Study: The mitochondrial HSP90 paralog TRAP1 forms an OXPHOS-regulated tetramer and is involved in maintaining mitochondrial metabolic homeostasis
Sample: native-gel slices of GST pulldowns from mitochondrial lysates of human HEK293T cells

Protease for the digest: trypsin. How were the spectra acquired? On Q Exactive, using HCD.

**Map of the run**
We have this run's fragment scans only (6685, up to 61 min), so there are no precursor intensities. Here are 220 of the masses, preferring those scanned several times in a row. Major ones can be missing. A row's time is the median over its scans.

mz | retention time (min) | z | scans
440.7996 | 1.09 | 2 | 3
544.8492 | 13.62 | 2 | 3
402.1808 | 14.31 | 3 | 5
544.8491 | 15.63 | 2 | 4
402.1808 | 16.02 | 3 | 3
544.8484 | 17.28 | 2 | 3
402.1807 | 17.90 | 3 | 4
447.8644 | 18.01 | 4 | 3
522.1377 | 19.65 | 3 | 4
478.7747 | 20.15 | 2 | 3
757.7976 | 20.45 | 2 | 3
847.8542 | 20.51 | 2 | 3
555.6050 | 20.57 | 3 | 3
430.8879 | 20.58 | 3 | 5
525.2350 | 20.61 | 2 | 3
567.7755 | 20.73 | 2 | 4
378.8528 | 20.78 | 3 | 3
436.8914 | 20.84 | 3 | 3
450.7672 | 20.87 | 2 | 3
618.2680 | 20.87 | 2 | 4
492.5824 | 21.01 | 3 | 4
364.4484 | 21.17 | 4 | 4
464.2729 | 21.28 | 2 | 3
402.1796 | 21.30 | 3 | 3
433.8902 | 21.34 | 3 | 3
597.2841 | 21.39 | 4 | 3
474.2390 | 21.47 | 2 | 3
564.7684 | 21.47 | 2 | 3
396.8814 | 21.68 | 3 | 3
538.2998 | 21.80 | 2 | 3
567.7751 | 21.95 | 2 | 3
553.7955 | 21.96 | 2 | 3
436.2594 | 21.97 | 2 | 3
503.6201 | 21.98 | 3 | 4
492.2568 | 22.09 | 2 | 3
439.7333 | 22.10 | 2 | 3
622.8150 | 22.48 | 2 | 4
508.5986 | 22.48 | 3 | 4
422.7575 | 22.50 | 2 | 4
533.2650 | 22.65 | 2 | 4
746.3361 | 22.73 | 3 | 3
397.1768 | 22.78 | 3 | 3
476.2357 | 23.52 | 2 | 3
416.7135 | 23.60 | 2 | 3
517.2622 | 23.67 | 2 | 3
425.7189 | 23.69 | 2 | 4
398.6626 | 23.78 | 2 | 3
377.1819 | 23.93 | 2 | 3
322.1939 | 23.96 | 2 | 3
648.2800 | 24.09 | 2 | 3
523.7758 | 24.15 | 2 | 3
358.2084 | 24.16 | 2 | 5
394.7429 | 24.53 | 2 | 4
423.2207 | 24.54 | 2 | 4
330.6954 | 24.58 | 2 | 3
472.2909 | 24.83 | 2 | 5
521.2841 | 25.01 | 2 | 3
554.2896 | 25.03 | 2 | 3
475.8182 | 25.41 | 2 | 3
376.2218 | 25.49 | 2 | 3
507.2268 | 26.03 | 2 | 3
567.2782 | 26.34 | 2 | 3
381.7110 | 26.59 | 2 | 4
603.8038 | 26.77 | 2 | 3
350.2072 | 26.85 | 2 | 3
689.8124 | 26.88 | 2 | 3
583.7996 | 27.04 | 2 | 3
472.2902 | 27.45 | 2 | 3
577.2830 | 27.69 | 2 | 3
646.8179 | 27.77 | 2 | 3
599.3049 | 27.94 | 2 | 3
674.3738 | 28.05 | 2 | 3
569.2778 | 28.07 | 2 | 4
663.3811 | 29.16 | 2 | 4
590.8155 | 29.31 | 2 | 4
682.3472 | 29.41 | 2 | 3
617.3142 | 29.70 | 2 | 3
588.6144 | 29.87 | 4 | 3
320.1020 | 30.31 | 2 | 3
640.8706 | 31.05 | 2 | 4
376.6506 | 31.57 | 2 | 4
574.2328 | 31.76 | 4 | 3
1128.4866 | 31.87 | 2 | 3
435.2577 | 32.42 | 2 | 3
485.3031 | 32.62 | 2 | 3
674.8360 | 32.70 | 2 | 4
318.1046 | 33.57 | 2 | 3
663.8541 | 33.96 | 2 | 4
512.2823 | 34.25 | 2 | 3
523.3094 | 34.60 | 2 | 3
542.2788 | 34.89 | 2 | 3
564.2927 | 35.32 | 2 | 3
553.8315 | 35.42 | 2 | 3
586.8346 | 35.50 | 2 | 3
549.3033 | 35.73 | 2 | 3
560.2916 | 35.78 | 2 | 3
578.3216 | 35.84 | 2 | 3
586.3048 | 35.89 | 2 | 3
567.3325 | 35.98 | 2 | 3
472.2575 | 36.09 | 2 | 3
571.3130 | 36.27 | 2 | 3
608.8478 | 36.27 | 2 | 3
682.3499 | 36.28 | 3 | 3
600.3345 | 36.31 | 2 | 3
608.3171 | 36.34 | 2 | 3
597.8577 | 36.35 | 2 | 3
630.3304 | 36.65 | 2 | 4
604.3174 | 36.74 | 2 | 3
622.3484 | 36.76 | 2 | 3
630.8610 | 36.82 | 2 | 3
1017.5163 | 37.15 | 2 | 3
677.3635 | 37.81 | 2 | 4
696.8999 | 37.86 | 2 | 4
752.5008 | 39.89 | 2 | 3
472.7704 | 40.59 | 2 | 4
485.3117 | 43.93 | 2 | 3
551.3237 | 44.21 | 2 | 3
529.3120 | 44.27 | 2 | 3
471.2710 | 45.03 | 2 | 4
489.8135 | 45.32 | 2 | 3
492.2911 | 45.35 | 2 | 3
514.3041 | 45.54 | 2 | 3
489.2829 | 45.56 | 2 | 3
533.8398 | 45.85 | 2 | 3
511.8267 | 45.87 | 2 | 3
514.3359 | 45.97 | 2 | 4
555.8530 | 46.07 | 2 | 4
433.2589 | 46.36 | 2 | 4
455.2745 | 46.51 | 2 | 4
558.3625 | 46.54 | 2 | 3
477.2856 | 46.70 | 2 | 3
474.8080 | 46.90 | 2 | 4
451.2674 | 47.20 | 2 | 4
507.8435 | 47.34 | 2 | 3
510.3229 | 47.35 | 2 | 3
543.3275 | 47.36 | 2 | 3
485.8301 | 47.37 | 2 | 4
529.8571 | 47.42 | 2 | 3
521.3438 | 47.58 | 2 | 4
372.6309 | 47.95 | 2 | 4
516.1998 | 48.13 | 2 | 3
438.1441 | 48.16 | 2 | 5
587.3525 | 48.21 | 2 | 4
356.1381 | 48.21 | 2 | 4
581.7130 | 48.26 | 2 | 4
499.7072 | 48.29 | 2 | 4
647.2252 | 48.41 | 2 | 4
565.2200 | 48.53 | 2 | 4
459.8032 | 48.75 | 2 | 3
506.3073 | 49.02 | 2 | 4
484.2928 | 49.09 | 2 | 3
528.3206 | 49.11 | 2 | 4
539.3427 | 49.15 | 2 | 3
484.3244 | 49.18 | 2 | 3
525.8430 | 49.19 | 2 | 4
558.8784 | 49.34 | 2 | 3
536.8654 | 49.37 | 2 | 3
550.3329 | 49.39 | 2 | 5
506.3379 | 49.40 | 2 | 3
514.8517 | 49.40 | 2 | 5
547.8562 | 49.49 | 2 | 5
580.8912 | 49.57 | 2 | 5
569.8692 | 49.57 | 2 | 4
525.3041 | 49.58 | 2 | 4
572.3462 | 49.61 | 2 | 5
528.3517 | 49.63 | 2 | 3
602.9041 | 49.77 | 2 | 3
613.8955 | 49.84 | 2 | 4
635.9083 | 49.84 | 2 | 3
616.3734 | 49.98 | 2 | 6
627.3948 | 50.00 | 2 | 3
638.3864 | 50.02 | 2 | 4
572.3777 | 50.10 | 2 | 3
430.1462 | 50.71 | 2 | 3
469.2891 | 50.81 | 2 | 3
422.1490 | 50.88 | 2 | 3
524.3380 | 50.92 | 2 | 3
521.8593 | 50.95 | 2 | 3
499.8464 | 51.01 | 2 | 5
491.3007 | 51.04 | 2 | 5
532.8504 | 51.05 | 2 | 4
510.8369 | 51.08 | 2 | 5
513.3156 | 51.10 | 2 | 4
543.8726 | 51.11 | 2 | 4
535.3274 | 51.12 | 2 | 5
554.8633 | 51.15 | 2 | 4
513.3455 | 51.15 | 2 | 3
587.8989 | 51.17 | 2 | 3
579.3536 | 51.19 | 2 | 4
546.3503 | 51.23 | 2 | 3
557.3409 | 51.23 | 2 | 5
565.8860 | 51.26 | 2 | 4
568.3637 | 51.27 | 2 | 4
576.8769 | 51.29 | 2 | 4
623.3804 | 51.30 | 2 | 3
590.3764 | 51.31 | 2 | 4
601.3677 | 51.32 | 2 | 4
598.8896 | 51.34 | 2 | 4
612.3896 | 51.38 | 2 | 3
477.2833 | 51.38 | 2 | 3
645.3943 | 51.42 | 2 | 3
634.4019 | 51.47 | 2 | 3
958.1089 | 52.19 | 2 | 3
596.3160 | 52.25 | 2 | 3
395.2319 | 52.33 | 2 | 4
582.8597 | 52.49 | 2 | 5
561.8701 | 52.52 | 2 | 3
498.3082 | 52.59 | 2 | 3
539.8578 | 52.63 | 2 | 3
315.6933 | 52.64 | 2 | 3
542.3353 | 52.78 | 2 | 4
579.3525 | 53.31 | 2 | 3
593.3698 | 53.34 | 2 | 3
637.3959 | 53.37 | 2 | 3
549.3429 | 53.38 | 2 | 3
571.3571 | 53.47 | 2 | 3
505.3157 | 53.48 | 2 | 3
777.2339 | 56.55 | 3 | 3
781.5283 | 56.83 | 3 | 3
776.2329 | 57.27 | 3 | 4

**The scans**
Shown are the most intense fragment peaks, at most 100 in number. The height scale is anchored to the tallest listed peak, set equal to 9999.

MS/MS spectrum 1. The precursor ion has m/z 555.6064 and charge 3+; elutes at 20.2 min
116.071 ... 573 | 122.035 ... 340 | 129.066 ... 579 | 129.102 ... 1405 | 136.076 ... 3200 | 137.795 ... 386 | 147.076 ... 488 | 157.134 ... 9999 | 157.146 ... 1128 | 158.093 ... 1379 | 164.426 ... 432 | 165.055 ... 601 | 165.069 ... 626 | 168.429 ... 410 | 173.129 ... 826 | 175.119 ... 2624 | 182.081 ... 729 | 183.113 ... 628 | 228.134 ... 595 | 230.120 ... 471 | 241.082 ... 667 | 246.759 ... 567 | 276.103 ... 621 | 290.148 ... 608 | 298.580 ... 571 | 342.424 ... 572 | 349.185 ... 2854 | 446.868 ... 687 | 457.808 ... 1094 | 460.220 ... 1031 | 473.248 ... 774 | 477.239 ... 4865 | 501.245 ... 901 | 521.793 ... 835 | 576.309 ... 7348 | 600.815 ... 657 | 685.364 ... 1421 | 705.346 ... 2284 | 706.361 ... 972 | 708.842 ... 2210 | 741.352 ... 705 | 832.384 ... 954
Ions assigned: 175.119 = y1 +R; 349.185 = y3 +SS; 477.239 = y4 +Q; 576.309 = y5 +V; 705.346 = y6 +E; 685.364 = b6; 832.384 = b7 +M(ox); 158.093 = y1-NH3; 460.220 = y4-NH3; 230.120 = y4-H2O++; 157.134 = a2; 228.134 = internal VQ; 276.103 = internal M(ox)Q
Ranking:
#1 ALSRQEM(ox)QEVQSSR	99%

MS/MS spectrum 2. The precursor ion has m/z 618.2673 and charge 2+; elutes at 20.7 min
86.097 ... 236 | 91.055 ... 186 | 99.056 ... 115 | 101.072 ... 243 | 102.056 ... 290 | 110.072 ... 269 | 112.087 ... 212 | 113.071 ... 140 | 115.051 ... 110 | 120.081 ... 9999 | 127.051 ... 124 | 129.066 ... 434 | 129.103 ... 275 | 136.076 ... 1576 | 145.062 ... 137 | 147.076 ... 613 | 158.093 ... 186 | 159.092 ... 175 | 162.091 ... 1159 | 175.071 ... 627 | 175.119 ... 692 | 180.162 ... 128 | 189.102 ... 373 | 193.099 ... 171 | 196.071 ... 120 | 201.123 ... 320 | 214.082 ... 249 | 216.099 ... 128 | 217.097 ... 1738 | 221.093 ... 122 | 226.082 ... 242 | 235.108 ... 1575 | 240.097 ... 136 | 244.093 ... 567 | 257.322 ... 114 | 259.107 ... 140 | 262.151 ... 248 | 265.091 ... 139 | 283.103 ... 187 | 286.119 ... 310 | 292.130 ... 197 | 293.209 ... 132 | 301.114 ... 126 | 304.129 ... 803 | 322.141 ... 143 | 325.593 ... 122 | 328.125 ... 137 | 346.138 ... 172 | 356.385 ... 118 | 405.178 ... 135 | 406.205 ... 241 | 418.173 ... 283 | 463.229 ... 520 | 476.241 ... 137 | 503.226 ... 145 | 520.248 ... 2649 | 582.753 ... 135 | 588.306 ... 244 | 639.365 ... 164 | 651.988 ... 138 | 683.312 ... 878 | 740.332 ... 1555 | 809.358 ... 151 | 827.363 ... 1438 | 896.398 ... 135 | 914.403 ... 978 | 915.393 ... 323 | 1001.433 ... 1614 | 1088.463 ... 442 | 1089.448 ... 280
Ions assigned: 175.119 = y1 +R; 262.151 = y2 +S; 406.205 = y4 +GS; 463.229 = y5 +G; 520.248 = y6 +G; 683.312 = y7 +Y; 740.332 = y8 +G; 827.363 = y9 +S; 914.403 = y10 +S; 1001.433 = y11 +S; 1088.463 = y12 +S; 235.108 = b2 +FS; 322.141 = b3 +S; 158.093 = y1-NH3; 503.226 = y6-NH3; 809.358 = y9-H2O; 405.178 = y9-H2O++; 896.398 = y10-H2O; 217.097 = b2-H2O; 304.129 = b3-H2O; 115.051 = internal GG; 127.051 = internal SG-H2O; 145.062 = internal SG; 147.076 = internal SS-CO; 175.071 = internal SS; 193.099 = internal GY-CO; 221.093 = internal GY; 259.107 = internal GGGS; 112.087 = immonium R-NH3; 120.081 = immonium F; 136.076 = immonium Y
Ranking:
#1 FSSSSGYGGGSSR	99%

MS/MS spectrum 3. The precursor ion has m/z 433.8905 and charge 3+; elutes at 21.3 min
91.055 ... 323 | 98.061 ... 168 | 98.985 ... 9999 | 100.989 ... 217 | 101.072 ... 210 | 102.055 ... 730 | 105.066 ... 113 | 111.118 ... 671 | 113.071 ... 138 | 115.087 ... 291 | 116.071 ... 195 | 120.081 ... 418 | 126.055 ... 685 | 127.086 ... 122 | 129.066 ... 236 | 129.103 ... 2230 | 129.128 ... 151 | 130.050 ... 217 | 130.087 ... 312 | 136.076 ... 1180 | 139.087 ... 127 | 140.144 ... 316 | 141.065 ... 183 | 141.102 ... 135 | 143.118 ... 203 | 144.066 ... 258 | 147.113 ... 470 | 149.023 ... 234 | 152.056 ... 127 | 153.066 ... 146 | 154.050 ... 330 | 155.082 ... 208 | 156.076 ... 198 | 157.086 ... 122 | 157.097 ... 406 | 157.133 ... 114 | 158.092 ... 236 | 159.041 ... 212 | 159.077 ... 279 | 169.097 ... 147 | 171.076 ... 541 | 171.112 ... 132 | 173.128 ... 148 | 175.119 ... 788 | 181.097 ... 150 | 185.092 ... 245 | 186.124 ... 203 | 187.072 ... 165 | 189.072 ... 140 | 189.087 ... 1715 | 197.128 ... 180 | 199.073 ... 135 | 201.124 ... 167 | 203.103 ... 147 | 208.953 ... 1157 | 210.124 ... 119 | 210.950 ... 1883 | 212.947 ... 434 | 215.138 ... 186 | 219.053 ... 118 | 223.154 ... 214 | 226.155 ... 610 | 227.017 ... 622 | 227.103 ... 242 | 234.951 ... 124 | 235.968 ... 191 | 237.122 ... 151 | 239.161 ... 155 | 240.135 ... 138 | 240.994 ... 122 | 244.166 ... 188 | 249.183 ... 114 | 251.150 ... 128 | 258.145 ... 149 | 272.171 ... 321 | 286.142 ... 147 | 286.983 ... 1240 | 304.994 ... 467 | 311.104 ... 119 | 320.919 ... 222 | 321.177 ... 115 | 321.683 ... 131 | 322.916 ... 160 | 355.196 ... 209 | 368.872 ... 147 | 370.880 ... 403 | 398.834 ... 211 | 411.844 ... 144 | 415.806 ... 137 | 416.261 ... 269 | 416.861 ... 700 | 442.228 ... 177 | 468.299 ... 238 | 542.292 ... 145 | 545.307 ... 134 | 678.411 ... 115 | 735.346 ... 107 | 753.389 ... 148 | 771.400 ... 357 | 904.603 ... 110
Ions assigned: 175.119 = y1 +R; 416.261 = y3 +QL; 545.307 = y4 +E; 321.683 = y5++ +P; 771.400 = y6 +E; 542.292 = y9++ +SPK; 158.092 = y1-NH3; 753.389 = y6-H2O; 199.073 = b2-H2O; 189.087 = a2; 101.072 = immonium Q; 102.055 = immonium E
Ranking:
#1 SESPKEPEQLR	90%

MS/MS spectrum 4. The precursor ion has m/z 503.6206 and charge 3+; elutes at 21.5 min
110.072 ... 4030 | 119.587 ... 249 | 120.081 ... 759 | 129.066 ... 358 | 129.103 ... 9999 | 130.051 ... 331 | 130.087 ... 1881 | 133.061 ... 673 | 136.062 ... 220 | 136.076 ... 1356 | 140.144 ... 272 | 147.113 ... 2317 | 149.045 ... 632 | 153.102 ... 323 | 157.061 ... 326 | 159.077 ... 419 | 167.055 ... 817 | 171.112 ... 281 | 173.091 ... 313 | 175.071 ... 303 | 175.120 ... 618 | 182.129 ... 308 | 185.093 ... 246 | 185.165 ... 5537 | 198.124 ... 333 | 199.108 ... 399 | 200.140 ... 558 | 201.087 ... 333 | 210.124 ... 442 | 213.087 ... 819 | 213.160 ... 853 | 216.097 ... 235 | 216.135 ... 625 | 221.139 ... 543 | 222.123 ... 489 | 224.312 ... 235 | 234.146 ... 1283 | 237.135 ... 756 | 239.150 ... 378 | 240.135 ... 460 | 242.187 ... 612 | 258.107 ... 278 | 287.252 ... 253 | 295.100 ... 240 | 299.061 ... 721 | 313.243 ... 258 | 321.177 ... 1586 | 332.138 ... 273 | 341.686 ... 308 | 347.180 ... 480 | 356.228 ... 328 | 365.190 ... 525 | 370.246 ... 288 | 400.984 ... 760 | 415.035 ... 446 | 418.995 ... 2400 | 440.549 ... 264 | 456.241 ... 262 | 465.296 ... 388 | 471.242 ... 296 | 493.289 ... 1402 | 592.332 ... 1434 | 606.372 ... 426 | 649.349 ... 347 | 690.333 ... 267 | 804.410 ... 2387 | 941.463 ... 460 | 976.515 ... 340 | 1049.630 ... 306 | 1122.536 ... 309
Ions assigned: 147.113 = y1 +K; 234.146 = y2 +S; 321.177 = y3 +S; 592.332 = y6 +TGI; 804.410 = y8 +PD; 941.463 = y9 +H; 471.242 = y9++; 213.160 = b2 +VL; 129.103 = y1-H2O; 130.087 = y1-NH3; 216.135 = y2-H2O; 690.333 = y7-NH3; 185.165 = a2; 356.228 = internal KQV; 370.246 = internal LKQ; 493.289 = internal KQVH; 110.072 = immonium H
Ranking:
#1 VLKQVHPDTGISSK	99%

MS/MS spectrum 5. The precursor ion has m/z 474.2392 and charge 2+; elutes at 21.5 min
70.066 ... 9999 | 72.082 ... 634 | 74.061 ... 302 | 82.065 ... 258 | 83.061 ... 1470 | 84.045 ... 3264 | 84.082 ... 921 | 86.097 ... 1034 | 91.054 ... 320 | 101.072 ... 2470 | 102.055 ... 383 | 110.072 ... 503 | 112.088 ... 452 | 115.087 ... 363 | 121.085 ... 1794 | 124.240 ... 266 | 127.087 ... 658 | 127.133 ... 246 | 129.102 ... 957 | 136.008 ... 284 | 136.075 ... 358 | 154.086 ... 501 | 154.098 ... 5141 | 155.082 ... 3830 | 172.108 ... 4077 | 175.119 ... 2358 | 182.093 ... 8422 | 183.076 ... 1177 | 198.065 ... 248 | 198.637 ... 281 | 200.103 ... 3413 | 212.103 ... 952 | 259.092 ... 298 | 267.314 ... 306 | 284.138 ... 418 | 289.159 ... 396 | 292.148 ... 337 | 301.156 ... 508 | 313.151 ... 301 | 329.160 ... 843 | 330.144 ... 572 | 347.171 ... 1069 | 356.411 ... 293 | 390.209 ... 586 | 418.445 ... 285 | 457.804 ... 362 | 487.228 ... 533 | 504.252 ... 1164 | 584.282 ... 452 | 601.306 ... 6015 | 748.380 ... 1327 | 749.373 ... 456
Ions assigned: 175.119 = y1 +R; 289.159 = y2 +N; 390.209 = y3 +T; 504.252 = y4 +N; 601.306 = y5 +P; 301.156 = y5++; 748.380 = y6 +F; 200.103 = b2 +QA; 347.171 = b3 +F; 487.228 = y4-NH3; 584.282 = y5-NH3; 292.148 = y5-H2O++; 182.093 = b2-H2O; 183.076 = b2-NH3; 329.160 = b3-H2O; 330.144 = b3-NH3; 101.072 = a1; 172.108 = a2; 212.103 = internal PN; 313.151 = internal PNT; 70.066 = immonium P; 74.061 = immonium T; 84.045 = immonium Q-NH3; 112.088 = immonium R-NH3
Ranking:
#1 QAFPNTNR	99%

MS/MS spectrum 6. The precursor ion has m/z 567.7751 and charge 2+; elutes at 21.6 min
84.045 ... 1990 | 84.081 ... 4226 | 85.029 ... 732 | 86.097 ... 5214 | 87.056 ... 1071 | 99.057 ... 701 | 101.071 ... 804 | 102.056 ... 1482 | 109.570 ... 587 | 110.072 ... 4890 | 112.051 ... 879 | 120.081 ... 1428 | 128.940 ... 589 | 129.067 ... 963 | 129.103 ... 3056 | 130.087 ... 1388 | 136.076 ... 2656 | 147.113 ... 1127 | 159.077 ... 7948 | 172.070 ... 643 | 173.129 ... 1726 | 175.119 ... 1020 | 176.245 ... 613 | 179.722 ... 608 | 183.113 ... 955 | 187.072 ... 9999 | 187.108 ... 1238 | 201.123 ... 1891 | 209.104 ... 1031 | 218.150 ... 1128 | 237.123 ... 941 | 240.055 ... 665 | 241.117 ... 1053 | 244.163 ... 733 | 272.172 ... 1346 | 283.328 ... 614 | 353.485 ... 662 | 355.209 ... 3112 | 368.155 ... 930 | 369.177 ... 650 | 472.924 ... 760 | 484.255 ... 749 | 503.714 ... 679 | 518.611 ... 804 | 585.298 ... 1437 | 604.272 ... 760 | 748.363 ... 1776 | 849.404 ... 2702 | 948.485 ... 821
Ions assigned: 147.113 = y1 +K; 218.150 = y2 +A; 355.209 = y3 +H; 484.255 = y4 +E; 585.298 = y5 +T; 748.363 = y6 +Y; 849.404 = y7 +T; 948.485 = y8 +V; 187.072 = b2 +DA; 129.103 = y1-H2O; 130.087 = y1-NH3; 201.123 = y2-NH3; 369.177 = b4-H2O; 159.077 = a2; 209.104 = internal HA; 368.155 = internal TEH; 84.045 = immonium E-H2O; 84.081 = immonium K-NH3; 102.056 = immonium E; 110.072 = immonium H; 136.076 = immonium Y
Ranking:
#1 DAVTYTEHAK	99%

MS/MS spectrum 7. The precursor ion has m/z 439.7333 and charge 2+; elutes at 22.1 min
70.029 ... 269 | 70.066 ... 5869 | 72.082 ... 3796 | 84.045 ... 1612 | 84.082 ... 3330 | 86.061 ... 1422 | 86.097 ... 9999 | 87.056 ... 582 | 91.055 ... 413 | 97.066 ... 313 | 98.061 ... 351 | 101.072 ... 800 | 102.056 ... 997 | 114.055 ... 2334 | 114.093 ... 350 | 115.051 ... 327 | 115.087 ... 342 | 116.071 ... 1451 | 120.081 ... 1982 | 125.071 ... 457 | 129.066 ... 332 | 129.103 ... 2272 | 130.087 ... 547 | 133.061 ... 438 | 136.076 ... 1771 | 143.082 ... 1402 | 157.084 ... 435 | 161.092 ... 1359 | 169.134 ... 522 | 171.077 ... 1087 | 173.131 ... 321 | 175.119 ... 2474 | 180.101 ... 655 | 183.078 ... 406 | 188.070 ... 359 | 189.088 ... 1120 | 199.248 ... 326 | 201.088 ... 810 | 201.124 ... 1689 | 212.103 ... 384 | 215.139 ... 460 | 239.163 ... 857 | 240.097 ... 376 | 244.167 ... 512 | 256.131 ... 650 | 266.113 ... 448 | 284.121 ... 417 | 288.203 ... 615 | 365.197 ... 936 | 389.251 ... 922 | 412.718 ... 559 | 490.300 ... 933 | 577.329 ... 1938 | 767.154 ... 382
Ions assigned: 175.119 = y1 +R; 288.203 = y2 +I; 389.251 = y3 +T; 490.300 = y4 +T; 577.329 = y5 +S; 114.055 = b1 +(ac)-A; 201.088 = b2 +S; 183.078 = b2-H2O; 284.121 = b3-H2O; 86.061 = a1; 86.097 = immonium L/I
Ranking:
#1 (ac)-ASTSTTIR	99%

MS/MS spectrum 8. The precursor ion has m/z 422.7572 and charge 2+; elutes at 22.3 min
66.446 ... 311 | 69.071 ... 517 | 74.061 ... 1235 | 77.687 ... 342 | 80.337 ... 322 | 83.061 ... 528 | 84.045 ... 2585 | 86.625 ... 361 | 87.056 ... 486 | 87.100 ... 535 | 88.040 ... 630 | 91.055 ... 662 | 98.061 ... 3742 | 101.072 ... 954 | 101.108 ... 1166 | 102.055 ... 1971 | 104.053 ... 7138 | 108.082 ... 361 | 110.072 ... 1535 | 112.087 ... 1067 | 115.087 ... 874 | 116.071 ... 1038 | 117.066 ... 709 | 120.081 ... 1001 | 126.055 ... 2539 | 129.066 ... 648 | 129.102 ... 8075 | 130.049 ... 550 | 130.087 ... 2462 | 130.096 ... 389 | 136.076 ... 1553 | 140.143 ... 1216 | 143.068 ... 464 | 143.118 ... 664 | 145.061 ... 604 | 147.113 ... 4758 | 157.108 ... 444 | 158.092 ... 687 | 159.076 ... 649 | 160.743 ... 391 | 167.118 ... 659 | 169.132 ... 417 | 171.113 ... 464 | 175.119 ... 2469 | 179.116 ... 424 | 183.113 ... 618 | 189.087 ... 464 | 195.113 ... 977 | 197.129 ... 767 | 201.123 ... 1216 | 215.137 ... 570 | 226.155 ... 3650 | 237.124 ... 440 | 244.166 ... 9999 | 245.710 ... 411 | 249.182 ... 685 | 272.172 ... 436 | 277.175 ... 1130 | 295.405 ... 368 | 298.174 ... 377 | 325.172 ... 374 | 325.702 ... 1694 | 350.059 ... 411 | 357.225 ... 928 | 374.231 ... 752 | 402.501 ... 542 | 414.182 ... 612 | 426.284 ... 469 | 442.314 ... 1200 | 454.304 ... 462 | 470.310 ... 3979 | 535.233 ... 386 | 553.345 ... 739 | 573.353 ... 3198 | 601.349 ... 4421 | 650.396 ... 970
Ions assigned: 147.113 = y1 +K; 244.166 = y2 +P; 357.225 = b3 +RVT; 470.310 = b4 +I; 601.349 = b5 +M; 129.102 = y1-H2O; 130.087 = y1-NH3; 226.155 = y2-H2O; 442.314 = a4; 573.353 = a5; 74.061 = immonium T; 101.108 = immonium K; 104.053 = immonium M; 112.087 = immonium R-NH3
Ranking:
#1 RVTIMPK	90%

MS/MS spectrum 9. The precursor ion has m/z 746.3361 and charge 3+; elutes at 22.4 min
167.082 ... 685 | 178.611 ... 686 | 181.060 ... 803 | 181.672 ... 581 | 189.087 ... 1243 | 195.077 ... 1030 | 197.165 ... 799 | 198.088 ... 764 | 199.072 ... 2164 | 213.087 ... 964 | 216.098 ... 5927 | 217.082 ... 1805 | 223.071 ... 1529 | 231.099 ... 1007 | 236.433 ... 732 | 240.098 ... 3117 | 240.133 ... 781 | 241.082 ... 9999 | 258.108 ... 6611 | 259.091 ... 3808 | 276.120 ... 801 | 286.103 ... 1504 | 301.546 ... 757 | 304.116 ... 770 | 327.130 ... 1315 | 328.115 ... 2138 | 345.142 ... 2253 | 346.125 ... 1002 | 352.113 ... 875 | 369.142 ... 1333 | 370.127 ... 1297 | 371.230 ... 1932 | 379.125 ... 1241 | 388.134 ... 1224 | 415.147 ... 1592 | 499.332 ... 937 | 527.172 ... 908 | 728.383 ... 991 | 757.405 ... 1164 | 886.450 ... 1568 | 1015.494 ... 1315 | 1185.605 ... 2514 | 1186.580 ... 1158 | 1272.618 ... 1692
Ions assigned: 276.120 = y2 +EQ; 371.230 = b3 +KLE; 499.332 = b4 +K; 757.405 = b6 +EE; 886.450 = b7 +E; 1015.494 = b8 +E; 1185.605 = b10 +GI; 1272.618 = b11 +S; 258.108 = y2-H2O; 259.091 = y2-NH3; 388.134 = y3-NH3; 286.103 = internal ESS-H2O; 304.116 = internal ESS; 327.130 = internal SQE-H2O; 328.115 = internal SEE-H2O; 345.142 = internal SQE; 346.125 = internal SEE
Ranking:
#1 KLEKEEEEGISQESSEEEQ	90%

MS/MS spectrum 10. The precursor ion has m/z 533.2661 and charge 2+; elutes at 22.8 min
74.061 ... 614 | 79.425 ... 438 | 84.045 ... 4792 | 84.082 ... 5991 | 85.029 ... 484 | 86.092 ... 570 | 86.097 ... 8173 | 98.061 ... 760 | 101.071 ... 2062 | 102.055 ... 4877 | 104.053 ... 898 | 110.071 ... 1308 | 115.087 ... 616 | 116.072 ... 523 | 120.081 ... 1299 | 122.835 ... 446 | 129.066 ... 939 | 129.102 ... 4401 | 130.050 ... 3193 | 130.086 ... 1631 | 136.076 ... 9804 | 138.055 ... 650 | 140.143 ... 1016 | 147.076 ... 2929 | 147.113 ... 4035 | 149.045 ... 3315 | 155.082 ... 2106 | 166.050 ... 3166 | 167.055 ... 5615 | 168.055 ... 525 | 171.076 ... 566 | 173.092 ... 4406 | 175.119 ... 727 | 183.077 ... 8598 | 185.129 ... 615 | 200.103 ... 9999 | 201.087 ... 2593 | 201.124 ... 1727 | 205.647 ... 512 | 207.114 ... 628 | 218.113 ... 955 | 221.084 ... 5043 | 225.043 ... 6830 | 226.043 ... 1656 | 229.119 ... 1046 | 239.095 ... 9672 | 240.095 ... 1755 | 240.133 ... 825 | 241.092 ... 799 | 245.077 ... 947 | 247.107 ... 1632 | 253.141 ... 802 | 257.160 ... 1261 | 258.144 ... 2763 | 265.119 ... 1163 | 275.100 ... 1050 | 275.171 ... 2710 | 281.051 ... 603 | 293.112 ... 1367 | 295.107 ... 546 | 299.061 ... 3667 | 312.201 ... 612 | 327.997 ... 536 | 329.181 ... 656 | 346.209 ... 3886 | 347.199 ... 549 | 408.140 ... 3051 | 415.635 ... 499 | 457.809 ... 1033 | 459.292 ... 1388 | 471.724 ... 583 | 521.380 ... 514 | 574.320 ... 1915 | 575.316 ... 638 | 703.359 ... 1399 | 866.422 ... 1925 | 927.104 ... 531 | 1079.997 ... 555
Ions assigned: 147.113 = y1 +K; 275.171 = y2 +Q; 346.209 = y3 +A; 459.292 = y4 +I; 574.320 = y5 +D; 703.359 = y6 +E; 866.422 = y7 +Y; 200.103 = b2 +AQ; 129.102 = y1-H2O; 130.086 = y1-NH3; 257.160 = y2-H2O; 258.144 = y2-NH3; 329.181 = y3-NH3; 183.077 = b2-NH3; 408.140 = internal YED; 84.045 = immonium E-H2O; 84.082 = immonium K-NH3; 86.097 = immonium L/I; 101.071 = immonium Q; 102.055 = immonium E; 136.076 = immonium Y
Ranking:
#1 AQYEDIAQK	99%

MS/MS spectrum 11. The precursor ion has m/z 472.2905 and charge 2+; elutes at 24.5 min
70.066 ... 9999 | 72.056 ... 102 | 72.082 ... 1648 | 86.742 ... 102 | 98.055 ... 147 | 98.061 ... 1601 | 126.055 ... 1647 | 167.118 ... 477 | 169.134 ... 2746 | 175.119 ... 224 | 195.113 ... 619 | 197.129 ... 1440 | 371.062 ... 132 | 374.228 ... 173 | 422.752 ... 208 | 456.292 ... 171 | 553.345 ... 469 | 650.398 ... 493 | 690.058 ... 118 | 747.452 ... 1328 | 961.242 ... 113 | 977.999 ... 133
Ions assigned: 175.119 = y1 +R; 456.292 = y4 +PIA; 553.345 = y5 +P; 650.398 = y6 +P; 747.452 = y7 +P; 374.228 = y7++; 422.752 = y8++ +P; 197.129 = b2 +VP; 169.134 = a2; 167.118 = internal PP-CO; 195.113 = internal PP; 70.066 = immonium P; 72.082 = immonium V
Ranking:
#1 VPPPPPIAR	99%

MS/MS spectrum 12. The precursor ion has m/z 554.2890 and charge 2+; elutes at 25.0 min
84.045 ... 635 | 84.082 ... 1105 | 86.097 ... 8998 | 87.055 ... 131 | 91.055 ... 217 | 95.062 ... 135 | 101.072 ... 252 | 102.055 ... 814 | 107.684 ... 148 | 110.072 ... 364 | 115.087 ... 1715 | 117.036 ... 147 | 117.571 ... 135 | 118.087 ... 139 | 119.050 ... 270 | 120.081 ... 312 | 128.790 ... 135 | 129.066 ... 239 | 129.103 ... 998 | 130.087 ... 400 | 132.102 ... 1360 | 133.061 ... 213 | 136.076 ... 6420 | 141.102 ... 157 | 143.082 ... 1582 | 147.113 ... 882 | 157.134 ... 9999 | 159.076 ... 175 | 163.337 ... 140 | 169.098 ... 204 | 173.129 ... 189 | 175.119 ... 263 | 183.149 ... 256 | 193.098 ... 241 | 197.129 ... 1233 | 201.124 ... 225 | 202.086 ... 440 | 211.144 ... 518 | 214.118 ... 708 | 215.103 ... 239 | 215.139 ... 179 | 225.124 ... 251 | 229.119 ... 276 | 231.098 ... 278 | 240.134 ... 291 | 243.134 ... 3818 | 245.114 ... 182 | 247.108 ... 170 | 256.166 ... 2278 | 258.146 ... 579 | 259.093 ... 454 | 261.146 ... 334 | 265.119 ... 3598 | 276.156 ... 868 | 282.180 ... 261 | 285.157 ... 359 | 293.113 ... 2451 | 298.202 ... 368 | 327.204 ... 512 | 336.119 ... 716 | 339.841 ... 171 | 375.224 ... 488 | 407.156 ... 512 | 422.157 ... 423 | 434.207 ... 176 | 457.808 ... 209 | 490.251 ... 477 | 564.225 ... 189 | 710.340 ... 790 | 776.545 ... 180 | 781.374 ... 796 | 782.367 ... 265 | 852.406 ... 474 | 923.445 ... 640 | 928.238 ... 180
Ions assigned: 147.113 = y1 +K; 276.156 = y2 +E; 375.224 = y3 +V; 490.251 = y4 +D; 710.340 = y6 +GY; 781.374 = y7 +A; 852.406 = y8 +A; 923.445 = y9 +A; 256.166 = b3 +ALA; 327.204 = b4 +A; 129.103 = y1-H2O; 130.087 = y1-NH3; 258.146 = y2-H2O; 157.134 = a2; 101.072 = internal AG-CO; 115.087 = internal AA-CO; 129.066 = internal AG; 143.082 = internal AA; 201.124 = internal VE-CO; 214.118 = internal AAA; 215.103 = internal DV; 229.119 = internal VE; 336.119 = internal GYD; 407.156 = internal AGYD; 84.045 = immonium E-H2O; 84.082 = immonium K-NH3; 86.097 = immonium L/I; 102.055 = immonium E; 136.076 = immonium Y
Ranking:
#1 ALAAAGYDVEK	99%

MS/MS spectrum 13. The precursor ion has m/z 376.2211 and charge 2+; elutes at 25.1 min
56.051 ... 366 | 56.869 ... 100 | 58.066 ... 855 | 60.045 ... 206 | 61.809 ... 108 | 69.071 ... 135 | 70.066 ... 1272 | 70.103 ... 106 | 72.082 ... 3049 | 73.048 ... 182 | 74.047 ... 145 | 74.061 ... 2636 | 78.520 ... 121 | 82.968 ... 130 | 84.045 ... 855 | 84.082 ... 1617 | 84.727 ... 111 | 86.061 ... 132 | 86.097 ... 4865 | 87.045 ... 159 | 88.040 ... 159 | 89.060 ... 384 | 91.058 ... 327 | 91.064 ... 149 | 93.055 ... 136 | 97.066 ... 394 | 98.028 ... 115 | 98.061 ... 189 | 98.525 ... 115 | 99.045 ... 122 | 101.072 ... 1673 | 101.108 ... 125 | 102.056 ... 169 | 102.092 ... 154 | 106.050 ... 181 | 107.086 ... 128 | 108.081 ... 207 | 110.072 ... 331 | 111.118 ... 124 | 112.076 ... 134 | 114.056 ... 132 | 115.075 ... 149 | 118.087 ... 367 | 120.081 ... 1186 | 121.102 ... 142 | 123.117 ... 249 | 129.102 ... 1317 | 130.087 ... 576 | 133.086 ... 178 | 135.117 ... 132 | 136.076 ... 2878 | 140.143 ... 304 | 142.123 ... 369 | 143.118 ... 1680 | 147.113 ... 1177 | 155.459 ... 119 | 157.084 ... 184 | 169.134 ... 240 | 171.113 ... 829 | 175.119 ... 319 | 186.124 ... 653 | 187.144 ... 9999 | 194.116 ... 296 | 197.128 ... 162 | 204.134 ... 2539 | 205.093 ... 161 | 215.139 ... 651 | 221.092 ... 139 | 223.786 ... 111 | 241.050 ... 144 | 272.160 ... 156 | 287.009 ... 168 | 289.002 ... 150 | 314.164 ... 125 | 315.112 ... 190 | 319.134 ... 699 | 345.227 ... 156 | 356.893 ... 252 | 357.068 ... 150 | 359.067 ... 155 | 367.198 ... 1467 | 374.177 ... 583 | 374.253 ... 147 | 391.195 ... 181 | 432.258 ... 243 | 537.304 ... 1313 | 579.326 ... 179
Ions assigned: 147.113 = y1 +K; 204.134 = y2 +G; 367.198 = y3 +Y; 537.304 = y5 +GL; 215.139 = b2 +TL; 272.160 = b3 +G; 129.102 = y1-H2O; 130.087 = y1-NH3; 186.124 = y2-H2O; 197.128 = b2-H2O; 74.061 = a1; 187.144 = a2; 143.118 = internal LG-CO; 171.113 = internal LG; 221.092 = internal YG; 391.195 = internal GLYG; 84.082 = immonium K-NH3; 86.097 = immonium L/I; 101.108 = immonium K; 136.076 = immonium Y
Ranking:
#1 TLGLYGK	90%

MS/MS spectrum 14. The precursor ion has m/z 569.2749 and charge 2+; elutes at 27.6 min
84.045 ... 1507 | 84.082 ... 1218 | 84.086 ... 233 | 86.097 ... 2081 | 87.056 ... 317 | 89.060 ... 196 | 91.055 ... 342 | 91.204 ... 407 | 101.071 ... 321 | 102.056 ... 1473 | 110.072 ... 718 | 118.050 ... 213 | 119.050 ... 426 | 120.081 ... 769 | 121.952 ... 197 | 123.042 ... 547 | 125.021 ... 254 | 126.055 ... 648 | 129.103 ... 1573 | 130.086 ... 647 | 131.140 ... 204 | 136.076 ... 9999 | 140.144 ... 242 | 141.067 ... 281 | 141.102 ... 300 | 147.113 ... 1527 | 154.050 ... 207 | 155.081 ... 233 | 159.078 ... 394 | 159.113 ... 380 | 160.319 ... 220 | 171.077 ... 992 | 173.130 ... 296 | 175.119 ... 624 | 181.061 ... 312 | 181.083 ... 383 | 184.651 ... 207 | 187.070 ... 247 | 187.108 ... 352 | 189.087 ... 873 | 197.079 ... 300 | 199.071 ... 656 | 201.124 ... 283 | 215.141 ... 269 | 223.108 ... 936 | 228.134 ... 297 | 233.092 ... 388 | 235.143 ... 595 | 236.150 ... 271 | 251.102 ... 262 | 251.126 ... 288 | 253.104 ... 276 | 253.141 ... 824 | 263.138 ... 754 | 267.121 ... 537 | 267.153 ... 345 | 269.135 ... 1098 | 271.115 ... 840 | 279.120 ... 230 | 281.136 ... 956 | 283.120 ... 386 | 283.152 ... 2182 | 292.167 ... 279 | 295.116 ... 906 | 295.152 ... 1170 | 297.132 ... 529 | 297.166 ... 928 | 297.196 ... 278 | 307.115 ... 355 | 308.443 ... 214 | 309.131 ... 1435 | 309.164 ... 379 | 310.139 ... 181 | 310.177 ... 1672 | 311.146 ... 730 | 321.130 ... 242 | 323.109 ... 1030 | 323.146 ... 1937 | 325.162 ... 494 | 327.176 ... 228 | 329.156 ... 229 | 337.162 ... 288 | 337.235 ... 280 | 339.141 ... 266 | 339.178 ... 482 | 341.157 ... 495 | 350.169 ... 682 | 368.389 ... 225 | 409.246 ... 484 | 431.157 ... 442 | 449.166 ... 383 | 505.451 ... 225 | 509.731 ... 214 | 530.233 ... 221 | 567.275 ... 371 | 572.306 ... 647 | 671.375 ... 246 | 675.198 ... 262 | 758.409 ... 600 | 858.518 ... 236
Ions assigned: 147.113 = y1 +K; 310.177 = y2 +Y; 409.246 = y3 +V; 572.306 = y4 +Y; 671.375 = y5 +V; 758.409 = y6 +S; 129.103 = y1-H2O; 130.086 = y1-NH3; 292.167 = y2-H2O; 199.071 = b2-H2O; 449.166 = b4-H2O; 102.056 = a1; 189.087 = a2; 350.169 = internal YSV; 84.045 = immonium E-H2O; 84.082 = immonium K-NH3; 136.076 = immonium Y
Ranking:
#1 ESYSVYVYK	99%

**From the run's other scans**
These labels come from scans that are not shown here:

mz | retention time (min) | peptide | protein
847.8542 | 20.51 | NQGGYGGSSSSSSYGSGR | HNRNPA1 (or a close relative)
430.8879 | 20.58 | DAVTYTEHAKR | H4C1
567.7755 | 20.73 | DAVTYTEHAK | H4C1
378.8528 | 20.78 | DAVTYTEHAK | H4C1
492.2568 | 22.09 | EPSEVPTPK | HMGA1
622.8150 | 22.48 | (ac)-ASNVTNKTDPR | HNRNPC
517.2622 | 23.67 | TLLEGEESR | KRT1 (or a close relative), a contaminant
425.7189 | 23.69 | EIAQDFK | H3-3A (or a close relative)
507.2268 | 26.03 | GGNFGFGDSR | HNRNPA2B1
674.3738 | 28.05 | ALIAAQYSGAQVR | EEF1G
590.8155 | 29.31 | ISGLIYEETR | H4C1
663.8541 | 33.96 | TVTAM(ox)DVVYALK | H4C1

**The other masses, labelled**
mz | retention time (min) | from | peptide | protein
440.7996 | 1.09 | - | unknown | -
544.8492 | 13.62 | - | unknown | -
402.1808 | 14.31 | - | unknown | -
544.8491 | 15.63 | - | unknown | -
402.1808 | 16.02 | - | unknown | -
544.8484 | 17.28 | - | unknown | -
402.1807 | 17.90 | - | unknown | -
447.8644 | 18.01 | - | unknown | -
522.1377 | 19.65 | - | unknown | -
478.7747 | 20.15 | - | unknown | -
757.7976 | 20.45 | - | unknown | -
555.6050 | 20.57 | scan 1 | ALSRQEM(ox)QEVQSSR | HNRNPA2B1
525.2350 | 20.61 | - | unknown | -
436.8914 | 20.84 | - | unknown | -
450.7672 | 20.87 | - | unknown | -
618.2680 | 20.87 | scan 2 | FSSSSGYGGGSSR | KRT9 (or a close relative), a contaminant
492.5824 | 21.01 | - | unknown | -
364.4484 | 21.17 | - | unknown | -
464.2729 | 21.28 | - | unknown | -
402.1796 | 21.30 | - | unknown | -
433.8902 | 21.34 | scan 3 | SESPKEPEQLR | HNRNPA1 (or a close relative)
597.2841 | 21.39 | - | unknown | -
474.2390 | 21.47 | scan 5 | QAFPNTNR | EEF1G
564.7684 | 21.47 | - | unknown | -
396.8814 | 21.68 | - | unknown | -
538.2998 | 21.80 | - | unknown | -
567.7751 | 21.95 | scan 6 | DAVTYTEHAK | H4C1
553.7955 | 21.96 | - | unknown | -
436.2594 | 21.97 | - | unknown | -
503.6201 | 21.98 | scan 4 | VLKQVHPDTGISSK | H2BC17 (or a close relative)
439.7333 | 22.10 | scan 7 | (ac)-ASTSTTIR | KRT6A (or a close relative), a contaminant
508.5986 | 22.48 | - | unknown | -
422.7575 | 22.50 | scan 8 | RVTIMPK | H3-3A (or a close relative)
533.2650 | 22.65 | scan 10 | AQYEDIAQK | KRT1 (or a close relative), a contaminant
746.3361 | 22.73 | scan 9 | KLEKEEEEGISQESSEEEQ | HMGA1
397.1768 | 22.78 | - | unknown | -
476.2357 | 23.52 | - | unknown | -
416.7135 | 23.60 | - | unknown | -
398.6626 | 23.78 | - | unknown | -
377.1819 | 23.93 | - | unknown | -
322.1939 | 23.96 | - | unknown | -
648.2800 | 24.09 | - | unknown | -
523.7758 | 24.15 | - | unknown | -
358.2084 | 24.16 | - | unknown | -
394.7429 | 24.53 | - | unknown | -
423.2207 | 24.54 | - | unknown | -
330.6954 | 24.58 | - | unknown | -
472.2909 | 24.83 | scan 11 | VPPPPPIAR | HNRNPC
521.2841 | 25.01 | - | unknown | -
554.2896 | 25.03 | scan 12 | ALAAAGYDVEK | H1-2 (or a close relative)
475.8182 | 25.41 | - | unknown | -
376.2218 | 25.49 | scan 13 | TLGLYGK | GSTP1 (or a close relative)
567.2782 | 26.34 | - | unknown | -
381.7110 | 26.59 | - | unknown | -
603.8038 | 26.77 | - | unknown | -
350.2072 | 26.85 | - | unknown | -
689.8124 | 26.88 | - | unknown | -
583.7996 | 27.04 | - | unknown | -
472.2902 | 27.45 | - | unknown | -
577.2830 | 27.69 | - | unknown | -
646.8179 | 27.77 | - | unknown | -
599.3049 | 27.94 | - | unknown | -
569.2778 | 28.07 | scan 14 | ESYSVYVYK | H2BC9 (or a close relative)
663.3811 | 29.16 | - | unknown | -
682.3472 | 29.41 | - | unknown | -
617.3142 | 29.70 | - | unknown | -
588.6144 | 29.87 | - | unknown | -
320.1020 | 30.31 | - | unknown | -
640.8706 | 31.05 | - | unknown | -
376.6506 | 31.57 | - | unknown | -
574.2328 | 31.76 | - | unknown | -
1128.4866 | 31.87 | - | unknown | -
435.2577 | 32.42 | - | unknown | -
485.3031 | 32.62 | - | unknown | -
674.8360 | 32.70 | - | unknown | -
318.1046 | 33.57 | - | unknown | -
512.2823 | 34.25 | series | likely a PEG-type polymer or detergent, one of a series with steps of C2H4O | -
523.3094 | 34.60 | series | likely a PEG-type polymer or detergent, one of a series with steps of C2H4O | -
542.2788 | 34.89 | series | likely a PEG-type polymer or detergent, one of a series with steps of C2H4O | -
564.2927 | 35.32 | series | likely a PEG-type polymer or detergent, one of a series with steps of C2H4O | -
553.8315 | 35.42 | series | likely a PEG-type polymer or detergent, one of a series with steps of C2H4O | -
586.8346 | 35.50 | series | likely a PEG-type polymer or detergent, one of a series with steps of C2H4O | -
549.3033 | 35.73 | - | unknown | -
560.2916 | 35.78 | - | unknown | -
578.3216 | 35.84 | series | likely a PEG-type polymer or detergent, one of a series with steps of C2H4O | -
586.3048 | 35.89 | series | likely a PEG-type polymer or detergent, one of a series with steps of C2H4O | -
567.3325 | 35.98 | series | likely a PEG-type polymer or detergent, one of a series with steps of C2H4O | -
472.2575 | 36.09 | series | likely a PEG-type polymer or detergent, one of a series with steps of C2H4O | -
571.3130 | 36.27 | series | likely a PEG-type polymer or detergent, one of a series with steps of C2H4O | -
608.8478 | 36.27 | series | likely a PEG-type polymer or detergent, one of a series with steps of C2H4O | -
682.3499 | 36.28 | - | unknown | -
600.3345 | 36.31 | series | likely a PEG-type polymer or detergent, one of a series with steps of C2H4O | -
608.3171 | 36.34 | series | likely a PEG-type polymer or detergent, one of a series with steps of C2H4O | -
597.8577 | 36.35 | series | likely a PEG-type polymer or detergent, one of a series with steps of C2H4O | -
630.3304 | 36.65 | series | likely a PEG-type polymer or detergent, one of a series with steps of C2H4O | -
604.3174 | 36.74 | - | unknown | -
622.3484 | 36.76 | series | likely a PEG-type polymer or detergent, one of a series with steps of C2H4O | -
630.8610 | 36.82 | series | likely a PEG-type polymer or detergent, one of a series with steps of C2H4O | -
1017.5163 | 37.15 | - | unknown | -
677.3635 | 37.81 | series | likely a PEG-type polymer or detergent, one of a series with steps of C2H4O | -
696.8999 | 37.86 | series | likely a PEG-type polymer or detergent, one of a series with steps of C2H4O | -
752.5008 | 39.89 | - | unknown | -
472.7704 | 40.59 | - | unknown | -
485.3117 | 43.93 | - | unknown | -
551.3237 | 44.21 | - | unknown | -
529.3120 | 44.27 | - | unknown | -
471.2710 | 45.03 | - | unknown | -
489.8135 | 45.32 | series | likely a PEG-type polymer or detergent, one of a series with steps of C2H4O | -
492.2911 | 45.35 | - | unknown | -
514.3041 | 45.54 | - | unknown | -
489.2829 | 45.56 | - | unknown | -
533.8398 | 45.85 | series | likely a PEG-type polymer or detergent, one of a series with steps of C2H4O | -
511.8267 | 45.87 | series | likely a PEG-type polymer or detergent, one of a series with steps of C2H4O | -
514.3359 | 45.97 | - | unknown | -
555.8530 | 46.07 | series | likely a PEG-type polymer or detergent, one of a series with steps of C2H4O | -
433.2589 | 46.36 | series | likely a PEG-type polymer or detergent, one of a series with steps of C2H4O | -
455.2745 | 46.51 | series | likely a PEG-type polymer or detergent, one of a series with steps of C2H4O | -
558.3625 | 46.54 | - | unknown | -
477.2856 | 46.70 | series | likely a PEG-type polymer or detergent, one of a series with steps of C2H4O | -
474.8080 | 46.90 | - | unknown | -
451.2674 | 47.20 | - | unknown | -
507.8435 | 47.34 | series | likely a PEG-type polymer or detergent, one of a series with steps of C2H4O | -
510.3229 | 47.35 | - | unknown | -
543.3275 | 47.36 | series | likely a PEG-type polymer or detergent, one of a series with steps of C2H4O | -
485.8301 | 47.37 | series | likely a PEG-type polymer or detergent, one of a series with steps of C2H4O | -
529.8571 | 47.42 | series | likely a PEG-type polymer or detergent, one of a series with steps of C2H4O | -
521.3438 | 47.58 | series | likely a PEG-type polymer or detergent, one of a series with steps of C2H4O | -
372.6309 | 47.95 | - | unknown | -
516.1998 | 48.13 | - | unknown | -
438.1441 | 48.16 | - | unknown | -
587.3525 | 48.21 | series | likely a PEG-type polymer or detergent, one of a series with steps of C2H4O | -
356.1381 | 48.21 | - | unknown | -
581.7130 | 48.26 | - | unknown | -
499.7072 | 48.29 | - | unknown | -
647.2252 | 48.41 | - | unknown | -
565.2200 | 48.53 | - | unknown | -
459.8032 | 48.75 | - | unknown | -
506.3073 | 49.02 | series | likely a PEG-type polymer or detergent, one of a series with steps of C2H4O | -
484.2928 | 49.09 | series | likely a PEG-type polymer or detergent, one of a series with steps of C2H4O | -
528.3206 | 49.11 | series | likely a PEG-type polymer or detergent, one of a series with steps of C2H4O | -
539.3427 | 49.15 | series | likely a PEG-type polymer or detergent, one of a series with steps of C2H4O | -
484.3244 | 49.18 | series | likely a PEG-type polymer or detergent, one of a series with steps of C2H4O | -
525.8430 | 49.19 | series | likely a PEG-type polymer or detergent, one of a series with steps of C2H4O | -
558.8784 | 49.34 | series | likely a PEG-type polymer or detergent, one of a series with steps of C2H4O | -
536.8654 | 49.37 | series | likely a PEG-type polymer or detergent, one of a series with steps of C2H4O | -
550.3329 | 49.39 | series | likely a PEG-type polymer or detergent, one of a series with steps of C2H4O | -
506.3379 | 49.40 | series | likely a PEG-type polymer or detergent, one of a series with steps of C2H4O | -
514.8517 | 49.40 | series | likely a PEG-type polymer or detergent, one of a series with steps of C2H4O | -
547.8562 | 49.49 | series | likely a PEG-type polymer or detergent, one of a series with steps of C2H4O | -
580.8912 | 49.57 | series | likely a PEG-type polymer or detergent, one of a series with steps of C2H4O | -
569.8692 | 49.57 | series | likely a PEG-type polymer or detergent, one of a series with steps of C2H4O | -
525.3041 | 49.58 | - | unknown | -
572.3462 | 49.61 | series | likely a PEG-type polymer or detergent, one of a series with steps of C2H4O | -
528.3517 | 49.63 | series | likely a PEG-type polymer or detergent, one of a series with steps of C2H4O | -
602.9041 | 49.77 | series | likely a PEG-type polymer or detergent, one of a series with steps of C2H4O | -
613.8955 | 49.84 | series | likely a PEG-type polymer or detergent, one of a series with steps of C2H4O | -
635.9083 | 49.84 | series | likely a PEG-type polymer or detergent, one of a series with steps of C2H4O | -
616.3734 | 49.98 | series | likely a PEG-type polymer or detergent, one of a series with steps of C2H4O | -
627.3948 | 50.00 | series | likely a PEG-type polymer or detergent, one of a series with steps of C2H4O | -
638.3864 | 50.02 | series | likely a PEG-type polymer or detergent, one of a series with steps of C2H4O | -
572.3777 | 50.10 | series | likely a PEG-type polymer or detergent, one of a series with steps of C2H4O | -
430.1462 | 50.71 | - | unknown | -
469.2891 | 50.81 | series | likely a PEG-type polymer or detergent, one of a series with steps of C2H4O | -
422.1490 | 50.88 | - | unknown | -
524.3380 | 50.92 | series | likely a PEG-type polymer or detergent, one of a series with steps of C2H4O | -
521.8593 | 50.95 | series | likely a PEG-type polymer or detergent, one of a series with steps of C2H4O | -
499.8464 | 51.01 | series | likely a PEG-type polymer or detergent, one of a series with steps of C2H4O | -
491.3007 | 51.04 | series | likely a PEG-type polymer or detergent, one of a series with steps of C2H4O | -
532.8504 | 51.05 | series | likely a PEG-type polymer or detergent, one of a series with steps of C2H4O | -
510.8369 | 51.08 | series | likely a PEG-type polymer or detergent, one of a series with steps of C2H4O | -
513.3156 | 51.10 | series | likely a PEG-type polymer or detergent, one of a series with steps of C2H4O | -
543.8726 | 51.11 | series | likely a PEG-type polymer or detergent, one of a series with steps of C2H4O | -
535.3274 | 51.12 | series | likely a PEG-type polymer or detergent, one of a series with steps of C2H4O | -
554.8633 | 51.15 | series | likely a PEG-type polymer or detergent, one of a series with steps of C2H4O | -
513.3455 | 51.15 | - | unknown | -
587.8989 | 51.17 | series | likely a PEG-type polymer or detergent, one of a series with steps of C2H4O | -
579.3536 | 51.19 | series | likely a PEG-type polymer or detergent, one of a series with steps of C2H4O | -
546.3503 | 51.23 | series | likely a PEG-type polymer or detergent, one of a series with steps of C2H4O | -
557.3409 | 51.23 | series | likely a PEG-type polymer or detergent, one of a series with steps of C2H4O | -
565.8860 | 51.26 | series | likely a PEG-type polymer or detergent, one of a series with steps of C2H4O | -
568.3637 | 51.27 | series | likely a PEG-type polymer or detergent, one of a series with steps of C2H4O | -
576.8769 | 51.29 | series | likely a PEG-type polymer or detergent, one of a series with steps of C2H4O | -
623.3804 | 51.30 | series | likely a PEG-type polymer or detergent, one of a series with steps of C2H4O | -
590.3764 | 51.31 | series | likely a PEG-type polymer or detergent, one of a series with steps of C2H4O | -
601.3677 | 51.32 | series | likely a PEG-type polymer or detergent, one of a series with steps of C2H4O | -
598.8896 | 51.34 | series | likely a PEG-type polymer or detergent, one of a series with steps of C2H4O | -
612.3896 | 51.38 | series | likely a PEG-type polymer or detergent, one of a series with steps of C2H4O | -
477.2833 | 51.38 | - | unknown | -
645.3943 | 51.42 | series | likely a PEG-type polymer or detergent, one of a series with steps of C2H4O | -
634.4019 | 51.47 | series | likely a PEG-type polymer or detergent, one of a series with steps of C2H4O | -
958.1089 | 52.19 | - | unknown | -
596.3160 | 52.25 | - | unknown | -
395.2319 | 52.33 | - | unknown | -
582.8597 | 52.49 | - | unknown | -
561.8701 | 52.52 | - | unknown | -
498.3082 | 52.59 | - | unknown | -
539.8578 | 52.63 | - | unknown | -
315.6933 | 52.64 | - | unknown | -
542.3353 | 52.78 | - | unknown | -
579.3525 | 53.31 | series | likely a PEG-type polymer or detergent, one of a series with steps of C2H4O | -
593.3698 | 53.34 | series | likely a PEG-type polymer or detergent, one of a series with steps of C2H4O | -
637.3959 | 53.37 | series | likely a PEG-type polymer or detergent, one of a series with steps of C2H4O | -
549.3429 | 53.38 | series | likely a PEG-type polymer or detergent, one of a series with steps of C2H4O | -
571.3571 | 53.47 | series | likely a PEG-type polymer or detergent, one of a series with steps of C2H4O | -
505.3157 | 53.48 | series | likely a PEG-type polymer or detergent, one of a series with steps of C2H4O | -
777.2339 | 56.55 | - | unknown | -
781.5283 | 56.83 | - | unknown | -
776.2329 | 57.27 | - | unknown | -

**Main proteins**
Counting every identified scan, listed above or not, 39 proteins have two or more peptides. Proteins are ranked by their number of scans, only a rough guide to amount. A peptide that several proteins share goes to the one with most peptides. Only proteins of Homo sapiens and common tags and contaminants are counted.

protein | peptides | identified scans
Histone H4 (H4C1, P62805) | 8 | 36
Histone H3.3 (H3-3A, P84243) (or a close relative) | 9 | 29
Trypsin (P00761, Sus scrofa), a common contaminant | 2 | 27
Heat shock protein HSP 90-beta (HSP90AB1, P08238) | 6 | 24
Keratin, type II cytoskeletal 1 (KRT1, P04264), a common contaminant | 11 | 23
Heterogeneous nuclear ribonucleoproteins C1/C2 (HNRNPC, P07910) | 11 | 21
Histone H2B type 1-O (H2BC17, P23527) (or a close relative) | 5 | 21
Keratin, type I cytoskeletal 10 (KRT10, P13645), a common contaminant | 12 | 20
Elongation factor 1-gamma (EEF1G, P26641) | 8 | 20
Keratin, type I cytoskeletal 9 (KRT9, P35527), a common contaminant | 10 | 17
Keratin, type II cytoskeletal 2 epidermal (KRT2, P35908), a common contaminant | 12 | 16
Histone H1.2 (H1-2, P16403) | 10 | 14
Histone H2A type 1-C (H2AC6, Q93077) (or a close relative) | 2 | 13
Heterogeneous nuclear ribonucleoproteins A2/B1 (HNRNPA2B1, P22626) | 7 | 9
High mobility group protein HMG-I/HMG-Y (HMGA1, P17096) | 6 | 8
Heterogeneous nuclear ribonucleoprotein A1 (HNRNPA1, P09651) | 6 | 8
High mobility group protein HMGI-C (HMGA2, P52926) | 4 | 8
Heterogeneous nuclear ribonucleoprotein A3 (HNRNPA3, P51991) | 5 | 6
Histone H2B type 1-H (H2BC9, Q93079) (or a close relative) | 2 | 6
28S rRNA (cytosine(4447)-C(5))-methyltransferase (NOP2, P46087) | 4 | 4
Elongation factor 1-beta (EEF1B2, P24534) | 4 | 4
Large ribosomal subunit protein eL22 (RPL22, P35268) | 3 | 4
Ubiquitin-ribosomal protein eL40 fusion protein (UBA52, P62987) (or a close relative) | 2 | 4
Glutathione S-transferase P (GSTP1, P09211) | 2 | 4
UPF0461 protein C5orf24 (C5orf24, Q7Z6I8) | 3 | 3
Keratin, type II cytoskeletal 5 (KRT5, P13647), a common contaminant | 3 | 3
Y-box-binding protein 1 (YBX1, P67809) | 3 | 3
Histone H1.4 (H1-4, P10412) | 2 | 3
Keratin, type II cytoskeletal 6A (KRT6A, P02538) (or a close relative), a common contaminant | 2 | 3
Hornerin (HRNR, Q86YZ3), a common contaminant | 2 | 3
Actin, cytoplasmic 2 (ACTG1, P63261) (or a close relative) | 2 | 2
Heterogeneous nuclear ribonucleoprotein R (HNRNPR, O43390) | 2 | 2
Neutral alpha-glucosidase AB (GANAB, Q14697) | 2 | 2
ATP-dependent RNA helicase A (DHX9, Q08211) | 2 | 2
X-ray repair cross-complementing protein 5 (XRCC5, P13010) | 2 | 2
Small ribosomal subunit protein uS11 (RPS14, P62263) | 2 | 2
Single-stranded DNA-binding protein, mitochondrial (SSBP1, Q04837) | 2 | 2
Large ribosomal subunit protein eL31 (RPL31, P62899) | 2 | 2
Large ribosomal subunit protein uL24 (RPL26, P61254) (or a close relative) | 2 | 2